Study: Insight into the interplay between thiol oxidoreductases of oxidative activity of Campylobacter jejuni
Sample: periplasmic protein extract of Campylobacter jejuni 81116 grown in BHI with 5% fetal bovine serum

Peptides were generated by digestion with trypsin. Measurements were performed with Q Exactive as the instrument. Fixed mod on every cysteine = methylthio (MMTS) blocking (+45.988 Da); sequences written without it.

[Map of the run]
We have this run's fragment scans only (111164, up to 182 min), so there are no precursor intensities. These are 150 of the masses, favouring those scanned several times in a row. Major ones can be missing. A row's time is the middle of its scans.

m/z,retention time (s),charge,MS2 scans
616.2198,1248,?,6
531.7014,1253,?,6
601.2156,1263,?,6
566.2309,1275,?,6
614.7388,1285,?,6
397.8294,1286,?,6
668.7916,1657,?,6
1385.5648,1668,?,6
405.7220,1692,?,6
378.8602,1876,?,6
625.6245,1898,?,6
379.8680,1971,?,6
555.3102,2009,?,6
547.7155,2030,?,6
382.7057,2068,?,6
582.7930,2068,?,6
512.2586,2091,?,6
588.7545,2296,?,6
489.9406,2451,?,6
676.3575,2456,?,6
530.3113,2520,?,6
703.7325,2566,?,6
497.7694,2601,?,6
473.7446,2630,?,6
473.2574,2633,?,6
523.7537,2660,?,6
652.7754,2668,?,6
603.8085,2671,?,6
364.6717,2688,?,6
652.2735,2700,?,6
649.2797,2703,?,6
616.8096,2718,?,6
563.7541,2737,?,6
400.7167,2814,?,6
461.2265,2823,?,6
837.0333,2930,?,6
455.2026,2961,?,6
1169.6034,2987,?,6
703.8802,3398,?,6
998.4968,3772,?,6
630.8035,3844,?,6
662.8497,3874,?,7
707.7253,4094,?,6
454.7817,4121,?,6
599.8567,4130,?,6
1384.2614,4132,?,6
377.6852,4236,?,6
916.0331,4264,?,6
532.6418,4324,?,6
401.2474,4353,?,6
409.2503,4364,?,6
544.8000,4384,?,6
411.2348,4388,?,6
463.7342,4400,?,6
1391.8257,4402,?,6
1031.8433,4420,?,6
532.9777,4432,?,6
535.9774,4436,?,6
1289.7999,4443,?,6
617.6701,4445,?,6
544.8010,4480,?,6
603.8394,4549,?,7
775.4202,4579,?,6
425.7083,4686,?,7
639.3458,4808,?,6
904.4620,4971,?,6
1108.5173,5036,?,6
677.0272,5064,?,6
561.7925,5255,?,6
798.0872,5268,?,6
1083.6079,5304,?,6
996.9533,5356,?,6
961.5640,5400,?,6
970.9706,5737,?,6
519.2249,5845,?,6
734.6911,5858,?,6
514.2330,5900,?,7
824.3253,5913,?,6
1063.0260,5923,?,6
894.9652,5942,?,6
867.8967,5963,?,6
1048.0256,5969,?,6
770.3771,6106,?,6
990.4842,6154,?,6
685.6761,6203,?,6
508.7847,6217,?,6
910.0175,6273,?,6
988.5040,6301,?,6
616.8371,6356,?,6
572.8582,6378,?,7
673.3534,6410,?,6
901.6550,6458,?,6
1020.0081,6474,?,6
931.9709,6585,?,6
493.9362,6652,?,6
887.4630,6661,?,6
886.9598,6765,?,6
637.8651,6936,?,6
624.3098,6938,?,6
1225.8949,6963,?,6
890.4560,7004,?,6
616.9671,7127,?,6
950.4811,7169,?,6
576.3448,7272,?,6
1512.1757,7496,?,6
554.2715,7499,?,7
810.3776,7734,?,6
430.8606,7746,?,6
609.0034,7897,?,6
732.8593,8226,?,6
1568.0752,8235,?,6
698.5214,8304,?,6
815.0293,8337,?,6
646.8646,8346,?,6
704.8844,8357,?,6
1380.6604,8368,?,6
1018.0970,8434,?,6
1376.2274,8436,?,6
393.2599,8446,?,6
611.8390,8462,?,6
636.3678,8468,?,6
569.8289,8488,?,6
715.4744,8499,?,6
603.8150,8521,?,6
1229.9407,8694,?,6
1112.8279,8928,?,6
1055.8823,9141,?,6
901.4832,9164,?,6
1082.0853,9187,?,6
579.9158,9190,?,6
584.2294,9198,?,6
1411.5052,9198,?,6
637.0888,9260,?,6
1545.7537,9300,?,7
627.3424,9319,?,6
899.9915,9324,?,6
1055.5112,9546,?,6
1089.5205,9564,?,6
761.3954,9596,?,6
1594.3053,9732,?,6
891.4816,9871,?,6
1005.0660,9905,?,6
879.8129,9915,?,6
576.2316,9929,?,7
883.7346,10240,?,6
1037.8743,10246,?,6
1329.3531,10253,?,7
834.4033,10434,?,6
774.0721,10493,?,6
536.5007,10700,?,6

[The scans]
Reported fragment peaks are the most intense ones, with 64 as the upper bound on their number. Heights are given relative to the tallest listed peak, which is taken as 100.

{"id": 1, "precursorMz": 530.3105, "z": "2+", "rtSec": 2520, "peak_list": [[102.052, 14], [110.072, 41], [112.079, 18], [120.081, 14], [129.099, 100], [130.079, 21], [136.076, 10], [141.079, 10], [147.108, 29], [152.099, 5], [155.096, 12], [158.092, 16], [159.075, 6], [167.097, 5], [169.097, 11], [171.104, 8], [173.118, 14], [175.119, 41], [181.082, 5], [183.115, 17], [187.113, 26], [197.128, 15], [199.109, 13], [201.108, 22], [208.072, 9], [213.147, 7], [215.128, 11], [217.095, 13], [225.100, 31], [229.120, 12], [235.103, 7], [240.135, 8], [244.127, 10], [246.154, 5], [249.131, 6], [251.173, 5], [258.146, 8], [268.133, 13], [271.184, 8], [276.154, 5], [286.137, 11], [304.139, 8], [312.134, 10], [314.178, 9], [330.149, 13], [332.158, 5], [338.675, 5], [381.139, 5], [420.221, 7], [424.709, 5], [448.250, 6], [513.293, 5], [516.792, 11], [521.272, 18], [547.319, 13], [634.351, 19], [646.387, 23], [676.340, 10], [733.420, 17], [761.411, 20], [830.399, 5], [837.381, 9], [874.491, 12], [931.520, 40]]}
Rank 1: KGLDVVVSSR (near certain, 99%)
Protein: L-asparagine amidohydrolase (BG735_04680, A0A5T0PYF6)
Peak annotations:
- 175.119: y(1)+
- 931.520: y(9)+
- 646.387: y(6)+
- 761.411: y(7)+
- 158.092: y(1)-NH3+
- 547.319: y(5)+
- 874.491: y(8)+
- 169.097: b(2)-NH3+
- 286.137: int(GLD)
- 448.250: y(4)+
- 332.158: y(3)-NH3+

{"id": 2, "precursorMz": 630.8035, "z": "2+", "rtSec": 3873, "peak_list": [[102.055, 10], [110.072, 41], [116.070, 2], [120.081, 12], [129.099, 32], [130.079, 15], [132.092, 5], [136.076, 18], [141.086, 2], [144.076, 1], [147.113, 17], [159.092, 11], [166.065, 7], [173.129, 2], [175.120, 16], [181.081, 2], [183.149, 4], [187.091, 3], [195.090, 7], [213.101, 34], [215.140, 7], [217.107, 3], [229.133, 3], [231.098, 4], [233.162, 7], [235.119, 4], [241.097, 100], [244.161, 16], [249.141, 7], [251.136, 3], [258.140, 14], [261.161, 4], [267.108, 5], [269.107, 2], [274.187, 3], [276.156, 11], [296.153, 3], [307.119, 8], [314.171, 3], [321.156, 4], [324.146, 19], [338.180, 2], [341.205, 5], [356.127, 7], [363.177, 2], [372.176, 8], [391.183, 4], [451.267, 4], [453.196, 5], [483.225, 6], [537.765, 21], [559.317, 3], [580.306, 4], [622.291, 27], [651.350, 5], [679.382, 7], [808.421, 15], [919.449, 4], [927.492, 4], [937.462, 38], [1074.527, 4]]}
Rank 1: WHEEVEIYR (near certain, 99%)
Protein: Apolipoprotein A-I (APOA1, P15497, Bos taurus), a common contaminant
Peak annotations:
- 110.072: immonium H
- 937.462: y(7)+
- 622.291: parent-NH3++
- 537.765: y(8)++
- 324.146: b(2)+
- 136.076: immonium Y
- 175.120: y(1)+
- 808.421: y(6)+
- 159.092: immonium W
- 102.055: immonium E
- 679.382: y(5)+
- 453.196: b(3)+
- 919.449: y(7)-H2O+
- 580.306: y(4)+
- 1074.527: y(8)+
- 321.156: y(2)-NH3+
- 451.267: y(3)+
- 296.153: a(2)+
- 338.180: y(2)+

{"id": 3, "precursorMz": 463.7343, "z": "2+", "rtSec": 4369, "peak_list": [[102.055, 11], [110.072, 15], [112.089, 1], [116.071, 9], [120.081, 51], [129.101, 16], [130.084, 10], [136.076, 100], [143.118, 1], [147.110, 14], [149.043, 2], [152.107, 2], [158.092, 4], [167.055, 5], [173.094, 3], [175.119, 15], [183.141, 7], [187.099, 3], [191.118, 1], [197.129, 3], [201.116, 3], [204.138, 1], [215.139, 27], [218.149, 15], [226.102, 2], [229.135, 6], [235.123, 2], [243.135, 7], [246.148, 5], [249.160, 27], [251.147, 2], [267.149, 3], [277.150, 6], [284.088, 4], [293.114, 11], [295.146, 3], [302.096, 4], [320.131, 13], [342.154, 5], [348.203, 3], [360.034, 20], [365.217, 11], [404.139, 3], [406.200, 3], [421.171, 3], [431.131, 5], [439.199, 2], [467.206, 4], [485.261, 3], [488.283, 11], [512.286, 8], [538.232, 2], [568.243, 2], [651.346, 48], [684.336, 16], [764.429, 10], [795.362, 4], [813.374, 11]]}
Rank 1: LEGDFFAK (near certain, 99%)
Protein: C-type cytochrome (FZL57_06980, A0A5Y8XRP3)
Peak annotations:
- 120.081: immonium F
- 215.139: a(2)+
- 129.101: y(1)-H2O+
- 684.336: y(6)+
- 218.149: y(2)+
- 147.110: y(1)+
- 813.374: y(7)+
- 102.055: immonium E
- 365.217: y(3)+
- 512.286: y(4)+
- 243.135: b(2)+
- 302.096: int(EGD)
- 795.362: y(7)-H2O+
- 284.088: int(EGD-H2O)

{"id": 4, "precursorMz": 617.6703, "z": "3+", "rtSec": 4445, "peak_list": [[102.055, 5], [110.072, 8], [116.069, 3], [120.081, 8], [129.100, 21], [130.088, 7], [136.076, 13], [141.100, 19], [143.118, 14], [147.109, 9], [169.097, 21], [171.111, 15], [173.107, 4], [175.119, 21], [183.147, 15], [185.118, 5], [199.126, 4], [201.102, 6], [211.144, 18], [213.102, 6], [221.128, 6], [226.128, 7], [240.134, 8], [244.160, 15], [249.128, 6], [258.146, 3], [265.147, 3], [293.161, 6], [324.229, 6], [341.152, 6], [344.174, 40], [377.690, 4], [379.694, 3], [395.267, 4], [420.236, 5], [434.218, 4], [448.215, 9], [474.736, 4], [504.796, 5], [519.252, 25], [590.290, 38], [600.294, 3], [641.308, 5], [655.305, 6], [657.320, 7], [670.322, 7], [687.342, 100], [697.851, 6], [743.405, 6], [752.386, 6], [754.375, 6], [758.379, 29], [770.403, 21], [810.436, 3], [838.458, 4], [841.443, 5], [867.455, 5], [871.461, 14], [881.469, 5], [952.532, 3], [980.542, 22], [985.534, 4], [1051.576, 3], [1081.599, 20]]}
Rank 1: VAEDNKIPLIAPAATGDR (near certain, 99%)
Protein: ABC transporter substrate-binding protein (FVY41_00620, A0A6F9L8N6)
Peak annotations:
- 687.342: y(7)+
- 344.174: y(7)++
- 590.290: y(6)+
- 758.379: y(8)+
- 519.252: y(5)+
- 980.542: b(9)+
- 175.119: y(1)+
- 169.097: int(AP)
- 770.403: b(7)+
- 1081.599: y(11)+
- 211.144: int(IP)
- 171.111: b(2)+
- 143.118: a(2)+
- 871.461: y(9)+
- 448.215: y(4)+
- 240.134: int(APA)
- 657.320: b(6)+
- 670.322: y(7)-NH3+
- 752.386: b(7)-H2O+
- 324.229: int(IPL)
- 867.455: b(8)+
- 102.055: immonium E
- 395.267: int(PLIA)
- 379.694: y(8)++

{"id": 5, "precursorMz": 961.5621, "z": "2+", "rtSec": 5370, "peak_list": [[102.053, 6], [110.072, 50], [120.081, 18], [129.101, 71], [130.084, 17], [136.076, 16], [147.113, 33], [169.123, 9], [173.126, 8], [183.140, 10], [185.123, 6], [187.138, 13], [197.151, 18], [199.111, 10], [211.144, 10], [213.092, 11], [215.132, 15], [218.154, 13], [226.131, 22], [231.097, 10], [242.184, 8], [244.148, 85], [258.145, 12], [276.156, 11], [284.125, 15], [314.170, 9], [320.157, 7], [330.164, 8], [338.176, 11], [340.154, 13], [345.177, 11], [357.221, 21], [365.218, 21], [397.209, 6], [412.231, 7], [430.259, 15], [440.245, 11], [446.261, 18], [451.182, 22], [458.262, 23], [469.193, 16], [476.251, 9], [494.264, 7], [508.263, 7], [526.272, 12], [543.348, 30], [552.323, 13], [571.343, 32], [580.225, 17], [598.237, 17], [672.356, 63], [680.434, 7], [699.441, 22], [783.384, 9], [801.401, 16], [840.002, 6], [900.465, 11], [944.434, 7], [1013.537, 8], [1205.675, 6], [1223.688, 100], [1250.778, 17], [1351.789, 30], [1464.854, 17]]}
Rank 1: KDTIIKPLLVEPEGLEK (near certain, 99%)
Protein: Alpha-2-macroglobulin (A2M, Q7SIH1, Bos taurus), a common contaminant
Peak annotations:
- 1223.688: y(11)+
- 129.101: y(1)-H2O+
- 672.356: y(6)+
- 147.113: y(1)+
- 571.343: b(5)+
- 1351.789: y(12)+
- 543.348: a(5)+
- 458.262: b(4)+
- 699.441: b(6)+
- 446.261: y(4)+
- 1464.854: y(13)+
- 1250.778: b(11)+
- 130.084: y(1)-NH3+
- 801.401: y(7)+
- 284.125: int(PEG)
- 258.145: y(2)-H2O+
- 345.177: b(3)+
- 276.156: y(2)+
- 900.465: y(8)+
- 440.245: b(4)-H2O+
- 211.144: int(PL)
- 783.384: y(7)-H2O+
- 330.164: int(DTI)
- 242.184: int(IK)
- 397.209: int(PEGL)
- 840.002: y(15)++
- 1205.675: y(11)-H2O+

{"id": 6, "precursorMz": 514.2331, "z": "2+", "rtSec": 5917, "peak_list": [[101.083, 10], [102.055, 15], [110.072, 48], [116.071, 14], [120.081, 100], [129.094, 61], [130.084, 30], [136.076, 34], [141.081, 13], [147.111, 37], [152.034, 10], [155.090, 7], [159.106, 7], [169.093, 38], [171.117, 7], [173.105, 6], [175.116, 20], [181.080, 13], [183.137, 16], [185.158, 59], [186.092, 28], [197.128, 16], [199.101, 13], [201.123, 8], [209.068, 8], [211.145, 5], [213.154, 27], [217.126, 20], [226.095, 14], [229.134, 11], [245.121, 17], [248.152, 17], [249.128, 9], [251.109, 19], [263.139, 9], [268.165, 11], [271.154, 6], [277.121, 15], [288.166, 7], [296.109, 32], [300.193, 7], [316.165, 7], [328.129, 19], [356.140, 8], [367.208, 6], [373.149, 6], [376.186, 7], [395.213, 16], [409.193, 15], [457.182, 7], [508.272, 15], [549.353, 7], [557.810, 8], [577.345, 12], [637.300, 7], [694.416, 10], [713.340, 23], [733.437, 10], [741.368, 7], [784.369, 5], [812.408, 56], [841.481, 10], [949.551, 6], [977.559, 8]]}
Rank 1: ENFEVLCK (near certain, 99%)
Protein: Serotransferrin (TF, Q29443, Bos taurus), a common contaminant
Peak annotations:
- 120.081: immonium F
- 147.111: y(1)+
- 296.109: y(2)+
- 130.084: y(1)-NH3+
- 102.055: a(1)+
- 409.193: y(3)+
- 637.300: y(5)+
- 376.186: int(FEV)
- 373.149: b(3)-H2O+
- 784.369: y(6)+

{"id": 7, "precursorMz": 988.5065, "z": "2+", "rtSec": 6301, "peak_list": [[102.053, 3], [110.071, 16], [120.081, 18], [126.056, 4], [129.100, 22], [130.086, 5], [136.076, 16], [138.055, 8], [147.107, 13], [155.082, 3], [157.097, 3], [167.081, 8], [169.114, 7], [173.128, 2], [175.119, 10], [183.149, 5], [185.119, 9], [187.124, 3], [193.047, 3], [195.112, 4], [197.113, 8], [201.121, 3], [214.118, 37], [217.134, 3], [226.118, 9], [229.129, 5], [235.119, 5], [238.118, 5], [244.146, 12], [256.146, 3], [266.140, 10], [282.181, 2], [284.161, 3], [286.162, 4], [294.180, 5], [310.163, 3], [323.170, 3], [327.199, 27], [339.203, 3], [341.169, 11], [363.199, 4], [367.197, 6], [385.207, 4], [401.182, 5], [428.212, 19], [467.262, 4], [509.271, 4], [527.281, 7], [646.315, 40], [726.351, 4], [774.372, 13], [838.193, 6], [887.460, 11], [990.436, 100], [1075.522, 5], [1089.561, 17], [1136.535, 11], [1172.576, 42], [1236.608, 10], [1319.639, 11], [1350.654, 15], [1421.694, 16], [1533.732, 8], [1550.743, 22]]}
Rank 1: VNLVEANFTTLQPGESTR (near certain, 99%)
Protein: Periplasmic nitrate reductase, electron transfer subunit (F7513_08010, A0A623BDP8)
Peak annotations:
- 646.315: y(6)+
- 214.118: b(2)+
- 327.199: b(3)+
- 1550.743: y(14)+
- 120.081: immonium F
- 1089.561: b(10)+
- 1421.694: y(13)+
- 1350.654: y(12)+
- 774.372: y(7)+
- 887.460: b(8)+
- 175.119: y(1)+
- 1236.608: y(11)+
- 1533.732: y(14)-NH3+
- 363.199: y(3)+
- 339.203: int(LQP)

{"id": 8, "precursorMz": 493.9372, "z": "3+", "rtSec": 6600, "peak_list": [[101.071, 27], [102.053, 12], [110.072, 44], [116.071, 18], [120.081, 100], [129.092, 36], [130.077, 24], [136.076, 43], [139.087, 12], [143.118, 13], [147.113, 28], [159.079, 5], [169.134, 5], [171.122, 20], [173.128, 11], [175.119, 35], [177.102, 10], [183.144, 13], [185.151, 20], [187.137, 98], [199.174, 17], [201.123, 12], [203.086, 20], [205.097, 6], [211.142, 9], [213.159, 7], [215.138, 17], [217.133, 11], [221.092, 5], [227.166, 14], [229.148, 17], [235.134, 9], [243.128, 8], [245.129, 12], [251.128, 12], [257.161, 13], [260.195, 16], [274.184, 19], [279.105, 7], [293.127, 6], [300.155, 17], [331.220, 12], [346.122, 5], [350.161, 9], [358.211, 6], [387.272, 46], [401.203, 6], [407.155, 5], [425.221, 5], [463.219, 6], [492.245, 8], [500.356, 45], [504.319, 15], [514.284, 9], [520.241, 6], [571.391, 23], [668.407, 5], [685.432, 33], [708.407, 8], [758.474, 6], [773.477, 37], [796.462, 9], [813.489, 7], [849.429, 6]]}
Rank 1: LGEYGFQNALIVR (near certain, 99%)
Protein: Albumin (ALB, P02769, Bos taurus), a common contaminant
Peak annotations:
- 120.081: immonium F
- 387.272: y(3)+
- 500.356: y(4)+
- 136.076: immonium Y
- 175.119: y(1)+
- 685.432: y(6)+
- 101.071: immonium Q
- 571.391: y(5)+
- 274.184: y(2)+
- 300.155: b(3)+
- 143.118: a(2)+
- 257.161: y(2)-NH3+
- 796.462: y(7)-NH3+
- 492.245: a(5)+
- 813.489: y(7)+
- 520.241: b(5)+
- 463.219: b(4)+
- 668.407: y(6)-NH3+
- 407.155: int(GEYG)

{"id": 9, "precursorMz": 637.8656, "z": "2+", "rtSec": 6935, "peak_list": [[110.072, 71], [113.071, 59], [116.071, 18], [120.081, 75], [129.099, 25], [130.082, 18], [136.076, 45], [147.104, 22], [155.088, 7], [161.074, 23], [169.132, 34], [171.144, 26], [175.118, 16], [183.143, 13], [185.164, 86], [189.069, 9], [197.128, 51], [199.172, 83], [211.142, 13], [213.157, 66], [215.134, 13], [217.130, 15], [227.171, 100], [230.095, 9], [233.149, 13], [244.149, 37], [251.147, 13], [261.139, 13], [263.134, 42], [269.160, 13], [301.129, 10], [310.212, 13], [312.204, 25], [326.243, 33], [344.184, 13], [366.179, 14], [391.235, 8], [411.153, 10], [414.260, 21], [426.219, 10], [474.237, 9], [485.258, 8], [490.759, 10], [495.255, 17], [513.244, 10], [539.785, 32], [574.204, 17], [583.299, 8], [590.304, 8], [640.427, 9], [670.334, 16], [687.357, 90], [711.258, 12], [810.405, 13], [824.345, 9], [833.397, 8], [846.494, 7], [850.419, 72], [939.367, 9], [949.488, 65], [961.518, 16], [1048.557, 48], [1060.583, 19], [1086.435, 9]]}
Rank 1: LLVVYPWTQR (near certain, 99%)
Protein: Hemoglobin fetal subunit beta (P02081, Bos taurus) (or a close relative), a common contaminant
Peak annotations:
- 687.357: y(5)+
- 850.419: y(6)+
- 949.488: y(7)+
- 1048.557: y(8)+
- 136.076: immonium Y
- 326.243: b(3)+
- 175.118: y(1)+
- 670.334: y(5)-NH3+
- 344.184: y(5)++
- 513.244: int(PWTQ)
- 833.397: y(6)-NH3+
- 590.304: y(4)+

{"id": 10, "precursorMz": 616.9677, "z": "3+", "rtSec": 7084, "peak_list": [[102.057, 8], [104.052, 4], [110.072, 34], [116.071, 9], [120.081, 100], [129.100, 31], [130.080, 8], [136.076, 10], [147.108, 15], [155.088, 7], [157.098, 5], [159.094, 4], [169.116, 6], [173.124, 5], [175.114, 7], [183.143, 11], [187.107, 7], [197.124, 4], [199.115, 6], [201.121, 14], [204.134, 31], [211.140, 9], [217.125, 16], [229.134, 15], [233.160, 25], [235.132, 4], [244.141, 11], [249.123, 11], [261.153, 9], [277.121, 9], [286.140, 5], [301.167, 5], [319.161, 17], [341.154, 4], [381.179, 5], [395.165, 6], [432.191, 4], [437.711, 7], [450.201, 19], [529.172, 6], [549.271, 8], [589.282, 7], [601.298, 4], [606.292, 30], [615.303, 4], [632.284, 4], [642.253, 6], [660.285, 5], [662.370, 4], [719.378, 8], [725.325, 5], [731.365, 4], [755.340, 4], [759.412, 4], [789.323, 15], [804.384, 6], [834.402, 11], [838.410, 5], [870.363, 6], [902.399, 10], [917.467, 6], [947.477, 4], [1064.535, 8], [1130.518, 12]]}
Rank 1: FLM(ox)DHELLDIGVMDGK (near certain, 99%)
Protein: L-aspartate oxidase (CJS35_05295, A0A5T1SNQ8)
Peak annotations:
- 120.081: immonium F
- 110.072: immonium H
- 204.134: y(2)+
- 606.292: y(6)+
- 450.201: y(4)+
- 319.161: y(3)+
- 789.323: b(6)+
- 1130.518: b(9)+
- 834.402: y(8)+
- 902.399: b(7)+
- 719.378: y(7)+
- 549.271: y(5)+
- 187.107: y(2)-NH3+
- 395.165: b(6)++
- 529.172: int(M(ox)DHE)
- 660.285: b(5)+
- 286.140: int(DIG)
- 157.098: int(GV)
- 725.325: b(6)-CH4SO+
- 838.410: b(7)-CH4SO+
- 632.284: a(5)+
- 104.052: immonium M
- 432.191: y(4)-H2O+
- 947.477: y(9)+

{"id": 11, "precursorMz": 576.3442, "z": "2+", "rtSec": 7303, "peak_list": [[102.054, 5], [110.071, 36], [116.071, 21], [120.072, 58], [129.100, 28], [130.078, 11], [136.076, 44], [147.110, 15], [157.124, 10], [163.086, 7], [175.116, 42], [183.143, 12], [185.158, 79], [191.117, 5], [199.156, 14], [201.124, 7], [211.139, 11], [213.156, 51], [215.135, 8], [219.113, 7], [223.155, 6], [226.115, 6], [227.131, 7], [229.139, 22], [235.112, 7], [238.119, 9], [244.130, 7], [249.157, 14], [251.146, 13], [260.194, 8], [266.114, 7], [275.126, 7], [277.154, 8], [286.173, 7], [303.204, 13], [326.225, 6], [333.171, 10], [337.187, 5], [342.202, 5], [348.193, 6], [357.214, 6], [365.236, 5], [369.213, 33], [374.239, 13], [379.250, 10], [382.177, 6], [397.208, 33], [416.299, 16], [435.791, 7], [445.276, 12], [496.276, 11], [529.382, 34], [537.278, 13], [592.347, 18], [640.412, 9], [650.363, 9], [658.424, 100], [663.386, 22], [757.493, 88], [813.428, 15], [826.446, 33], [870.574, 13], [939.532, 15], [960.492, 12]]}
Rank 1: VLIYAFANLK (near certain, 99%)
Protein: Fumarate hydratase class II (fumC, O69294)
Peak annotations:
- 213.156: b(2)+
- 136.076: immonium Y
- 826.446: y(7)+
- 663.386: y(6)+
- 592.347: y(5)+
- 939.532: y(8)+
- 147.110: y(1)+
- 374.239: y(3)+
- 445.276: y(4)+
- 260.194: y(2)+
- 382.177: int(YAF)
- 357.214: y(3)-NH3+
- 348.193: int(IYA)

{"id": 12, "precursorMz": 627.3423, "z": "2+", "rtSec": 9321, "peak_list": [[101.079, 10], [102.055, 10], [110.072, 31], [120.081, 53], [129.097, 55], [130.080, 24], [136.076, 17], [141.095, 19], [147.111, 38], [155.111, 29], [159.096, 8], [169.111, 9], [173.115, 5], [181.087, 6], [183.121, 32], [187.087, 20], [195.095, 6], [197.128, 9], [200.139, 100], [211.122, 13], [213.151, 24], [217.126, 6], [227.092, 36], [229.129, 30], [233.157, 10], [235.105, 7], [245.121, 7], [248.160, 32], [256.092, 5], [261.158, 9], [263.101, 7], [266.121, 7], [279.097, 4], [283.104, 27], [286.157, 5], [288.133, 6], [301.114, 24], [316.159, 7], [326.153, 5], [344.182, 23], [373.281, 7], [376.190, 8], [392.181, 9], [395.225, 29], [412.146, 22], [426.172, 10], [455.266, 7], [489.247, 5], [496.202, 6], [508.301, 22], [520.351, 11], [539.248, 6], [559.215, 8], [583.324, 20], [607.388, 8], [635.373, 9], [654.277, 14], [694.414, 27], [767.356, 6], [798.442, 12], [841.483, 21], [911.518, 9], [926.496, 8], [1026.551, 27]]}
Rank 1: NIDLYDFLLK (near certain, 99%)
Protein: Polysaccharide export protein (E0Z27_05885, A0A5T0IGQ2)
Peak annotations:
- 200.139: a(2)+
- 120.081: immonium F
- 147.111: y(1)+
- 1026.551: y(8)+
- 136.076: immonium Y
- 798.442: y(6)+
- 520.351: y(4)+
- 911.518: y(7)+
- 392.181: int(DLY)
- 635.373: y(5)+
- 376.190: int(DFL)
- 373.281: y(3)+
- 539.248: int(LYDF)

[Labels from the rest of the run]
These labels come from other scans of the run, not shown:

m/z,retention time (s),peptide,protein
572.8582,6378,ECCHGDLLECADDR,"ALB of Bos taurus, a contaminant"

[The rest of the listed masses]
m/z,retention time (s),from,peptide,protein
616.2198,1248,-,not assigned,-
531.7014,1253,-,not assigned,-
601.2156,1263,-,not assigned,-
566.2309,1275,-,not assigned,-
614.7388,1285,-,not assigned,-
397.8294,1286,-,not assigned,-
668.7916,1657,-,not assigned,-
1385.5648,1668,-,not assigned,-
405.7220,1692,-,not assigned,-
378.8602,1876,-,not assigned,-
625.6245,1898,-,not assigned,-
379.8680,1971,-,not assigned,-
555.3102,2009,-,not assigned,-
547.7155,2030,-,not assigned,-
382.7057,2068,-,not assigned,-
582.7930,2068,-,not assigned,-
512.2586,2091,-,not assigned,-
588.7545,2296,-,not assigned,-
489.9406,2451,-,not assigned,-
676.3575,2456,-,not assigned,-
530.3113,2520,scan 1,KGLDVVVSSR,L-asparagine amidohydrolase (A0A5T0PYF6)
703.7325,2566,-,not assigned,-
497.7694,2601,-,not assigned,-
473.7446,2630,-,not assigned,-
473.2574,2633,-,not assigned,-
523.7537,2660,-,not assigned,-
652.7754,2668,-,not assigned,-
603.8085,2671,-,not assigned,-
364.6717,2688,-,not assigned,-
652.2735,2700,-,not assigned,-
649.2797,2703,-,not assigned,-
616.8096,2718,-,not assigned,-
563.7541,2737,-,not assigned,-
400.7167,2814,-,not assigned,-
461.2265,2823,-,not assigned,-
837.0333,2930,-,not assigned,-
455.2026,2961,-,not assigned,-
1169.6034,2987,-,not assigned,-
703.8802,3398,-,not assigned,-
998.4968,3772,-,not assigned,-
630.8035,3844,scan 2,WHEEVEIYR,"APOA1 of Bos taurus, a contaminant"
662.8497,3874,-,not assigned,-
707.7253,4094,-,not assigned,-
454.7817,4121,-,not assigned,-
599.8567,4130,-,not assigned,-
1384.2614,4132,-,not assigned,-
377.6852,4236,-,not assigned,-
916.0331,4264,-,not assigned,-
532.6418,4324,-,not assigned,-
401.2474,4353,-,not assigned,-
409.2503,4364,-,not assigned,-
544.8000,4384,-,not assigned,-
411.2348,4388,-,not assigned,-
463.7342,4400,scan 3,LEGDFFAK,C-type cytochrome (A0A5Y8XRP3)
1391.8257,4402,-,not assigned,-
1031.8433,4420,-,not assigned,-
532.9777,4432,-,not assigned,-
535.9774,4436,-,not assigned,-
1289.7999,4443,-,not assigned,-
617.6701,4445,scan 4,VAEDNKIPLIAPAATGDR,ABC transporter substrate-binding protein (A0A6F9L8N6)
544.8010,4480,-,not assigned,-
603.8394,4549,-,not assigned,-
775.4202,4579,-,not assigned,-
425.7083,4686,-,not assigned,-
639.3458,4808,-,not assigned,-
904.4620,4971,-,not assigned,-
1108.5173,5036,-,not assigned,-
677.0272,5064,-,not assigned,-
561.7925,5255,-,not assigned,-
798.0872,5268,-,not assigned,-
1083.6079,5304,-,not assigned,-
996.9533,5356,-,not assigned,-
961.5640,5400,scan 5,KDTIIKPLLVEPEGLEK,"A2M of Bos taurus, a contaminant"
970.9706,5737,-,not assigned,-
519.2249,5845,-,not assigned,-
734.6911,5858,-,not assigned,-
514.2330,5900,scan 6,ENFEVLCK,"TF of Bos taurus, a contaminant"
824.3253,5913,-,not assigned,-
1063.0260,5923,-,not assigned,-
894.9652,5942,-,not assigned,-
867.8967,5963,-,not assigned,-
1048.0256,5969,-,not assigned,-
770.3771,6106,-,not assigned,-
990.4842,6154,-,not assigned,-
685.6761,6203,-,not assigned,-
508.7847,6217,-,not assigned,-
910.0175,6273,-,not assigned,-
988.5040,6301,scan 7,VNLVEANFTTLQPGESTR,"Periplasmic nitrate reductase, electron transfer subunit (A0A623BDP8)"
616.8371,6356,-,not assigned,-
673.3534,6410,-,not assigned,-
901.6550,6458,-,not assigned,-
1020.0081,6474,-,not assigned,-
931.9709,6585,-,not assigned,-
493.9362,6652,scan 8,LGEYGFQNALIVR,"ALB of Bos taurus, a contaminant"
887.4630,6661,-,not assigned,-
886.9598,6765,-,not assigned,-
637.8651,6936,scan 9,LLVVYPWTQR,"Hemoglobin fetal subunit beta (P02081) of Bos taurus (or a close relative), a contaminant"
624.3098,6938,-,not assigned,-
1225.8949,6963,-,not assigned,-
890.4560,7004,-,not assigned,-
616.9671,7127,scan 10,FLM(ox)DHELLDIGVMDGK,L-aspartate oxidase (A0A5T1SNQ8)
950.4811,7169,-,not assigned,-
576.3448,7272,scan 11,VLIYAFANLK,fumC
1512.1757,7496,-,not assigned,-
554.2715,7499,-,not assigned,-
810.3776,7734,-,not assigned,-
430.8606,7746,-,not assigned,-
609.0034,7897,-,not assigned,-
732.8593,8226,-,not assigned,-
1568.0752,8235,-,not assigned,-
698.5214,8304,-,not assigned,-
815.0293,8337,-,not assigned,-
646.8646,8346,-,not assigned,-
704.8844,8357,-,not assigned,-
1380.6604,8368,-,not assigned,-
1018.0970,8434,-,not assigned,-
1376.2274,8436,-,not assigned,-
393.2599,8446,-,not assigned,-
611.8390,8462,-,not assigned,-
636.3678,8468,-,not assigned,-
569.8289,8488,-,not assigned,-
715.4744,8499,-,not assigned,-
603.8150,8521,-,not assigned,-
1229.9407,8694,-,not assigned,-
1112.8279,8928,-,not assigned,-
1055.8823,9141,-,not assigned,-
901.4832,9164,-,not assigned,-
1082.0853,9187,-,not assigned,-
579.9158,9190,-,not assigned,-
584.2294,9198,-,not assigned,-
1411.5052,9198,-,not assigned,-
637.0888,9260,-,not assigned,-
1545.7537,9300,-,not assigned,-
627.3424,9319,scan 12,NIDLYDFLLK,Polysaccharide export protein (A0A5T0IGQ2)
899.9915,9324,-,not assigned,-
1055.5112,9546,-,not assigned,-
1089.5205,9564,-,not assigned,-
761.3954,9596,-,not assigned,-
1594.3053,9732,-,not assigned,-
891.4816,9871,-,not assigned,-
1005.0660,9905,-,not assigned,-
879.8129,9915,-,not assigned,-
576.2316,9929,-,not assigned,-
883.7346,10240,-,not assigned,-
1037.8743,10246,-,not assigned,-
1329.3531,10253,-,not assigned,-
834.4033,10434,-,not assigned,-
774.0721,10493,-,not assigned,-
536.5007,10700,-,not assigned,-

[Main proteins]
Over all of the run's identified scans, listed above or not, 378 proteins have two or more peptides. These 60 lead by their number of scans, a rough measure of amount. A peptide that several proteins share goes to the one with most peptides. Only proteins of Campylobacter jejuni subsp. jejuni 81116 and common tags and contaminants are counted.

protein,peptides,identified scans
"Albumin (ALB, P02769, Bos taurus), a common contaminant",66,1512
"Alpha-2-HS-glycoprotein (AHSG, P12763, Bos taurus), a common contaminant",18,847
"Alpha-1-antiproteinase (SERPINA1, P34955, Bos taurus), a common contaminant",22,780
"Major outer membrane protein (porA, P80672)",32,476
"Serotransferrin (TF, Q29443, Bos taurus), a common contaminant",56,409
"Alpha-2-macroglobulin (A2M, Q7SIH1, Bos taurus), a common contaminant",68,285
"Complement C3 (C3, Q2UVX4, Bos taurus), a common contaminant",68,135
"Periplasmic nitrate reductase (napA, A8FLJ3)",51,116
"Major cell-binding factor (peb1A, Q0P9X8)",22,113
"trimethylamine-N-oxide reductase (A0Y03_06175, A0A5Z1K012)",38,86
"Apolipoprotein A-I (APOA1, P15497, Bos taurus), a common contaminant",25,85
"Vitamin D-binding protein (GC, Q3MHN5, Bos taurus), a common contaminant",22,80
"Elongation factor Tu (tuf, A8FKQ5)",21,72
"Aspartate ammonia-lyase (aspA, A0A5T2CP69)",16,72
"Antithrombin-III (SERPINC1, P41361, Bos taurus), a common contaminant",23,70
"Transthyretin (TTR, O46375, Bos taurus), a common contaminant",8,63
"Hemoglobin subunit alpha (HBA, P01966, Bos taurus), a common contaminant",8,61
"Inter-alpha-trypsin inhibitor heavy chain H4 (ITIH4, Q3T052, Bos taurus), a common contaminant",27,58
"Tungstate-binding protein TupA (tupA, Q0P885)",17,56
"Cytochrome-c peroxidase (F0J77_06135, A0A5Y9EXZ0)",17,56
"Pyruvate:ferredoxin (Flavodoxin) oxidoreductase (nifJ, A0A5T0NAI3)",27,55
"Polyisoprenoid-binding protein (BLL34_07380, A0A5T0H1I7)",13,55
"Hemoglobin fetal subunit beta (P02081, Bos taurus), a common contaminant",14,54
"L-aspartate oxidase (CJS35_05295, A0A5T1SNQ8)",19,51
"Putative peptidyl-prolyl cis-trans isomerase Cbf2 (cbf2, Q0PAS1)",18,51
"L-asparagine amidohydrolase (BG735_04680, A0A5T0PYF6)",16,45
"Keratin, type II cytoskeletal 1 (KRT1, P04264, Homo sapiens), a common contaminant",29,44
"Accessory colonization factor AcfC (B5Y32_01680, A0AAX0NLY9)",13,44
"Flagellin A (flaA, P22251)",18,43
"Fumarate hydratase class II (fumC, O69294)",18,42
"Cytochrome c (APU83_00890, A0A5T0Z4Y0)",10,42
"Succinate--CoA ligase [ADP-forming] subunit beta (sucC, A8FKV6)",21,35
"Isocitrate dehydrogenase [NADP] (BG735_05370, A0A5T0PZR7)",20,35
"succinate dehydrogenase (BG735_04135, A0A5T0PZ80)",15,34
"Aconitate hydratase B (FBF98_05940, A0A5Z1QJE2)",24,33
"Keratin, type I cytoskeletal 10 (KRT10, P13645, Homo sapiens), a common contaminant",23,33
"Thiol:disulfide interchange protein DsbA/DsbL (CNS02_08765, A0A5T1B3X7)",12,33
"Rubrerythrin family protein (C3H57_09220, A0A430XAI5)",10,29
"Prothrombin (F2, P00735, Bos taurus), a common contaminant",20,28
"Glutathione hydrolase proenzyme (ggt, Q29XW9)",17,28
"Uncharacterized protein (GFF90_02140, A0A5C7E800)",10,28
"Chaperonin GroEL (groEL, A8FMS6)",18,24
"Heterodisulfide reductase subunit B (JYC20_001555, A0AAN3U8C3)",11,24
"Uncharacterized protein (JYC20_000553, A0AAN3QUU2)",10,24
"Gelsolin (GSN, Q3SX14, Bos taurus), a common contaminant",17,23
"Pigment epithelium-derived factor (SERPINF1, Q95121, Bos taurus), a common contaminant",14,23
"Succinate--CoA ligase [ADP-forming] subunit alpha (sucD, Q0PAY2)",12,23
"C-type cytochrome (FZL57_06980, A0A5Y8XRP3)",12,22
"C-type cytochrome (BLL34_04570, A0A5T1SA83)",11,21
"MetQ/NlpA family ABC transporter substrate-binding protein (JYC20_000810, A0AAN2YVI5)",11,21
"Thiol:disulfide interchange protein DsbA (E7R33_04645, A0A5T1D0W9)",11,21
"Pyruvate kinase (pyk, A0A3X8Y6M6)",16,20
"Citrate synthase (BG735_02655, A0A5T0PYH9)",14,20
"Fe(3+) ABC transporter substrate-binding protein (GFF90_07150, A0A1J6P832)",14,20
"Trypsin (P00761, Sus scrofa), a common contaminant",6,20
"Serine protease HtrA (htrA, A0A5T0F418)",16,19
"Elongation factor G (fusA, A8FKR7)",15,19
"Tol-Pal system protein TolB (tolB, Q9PJ14)",13,19
"26 kDa antigen (CHQ01_06000, A0A5T2BMU8)",12,18
"Cystathionine beta-lyase (metC, A0A5T0CFP1)",10,18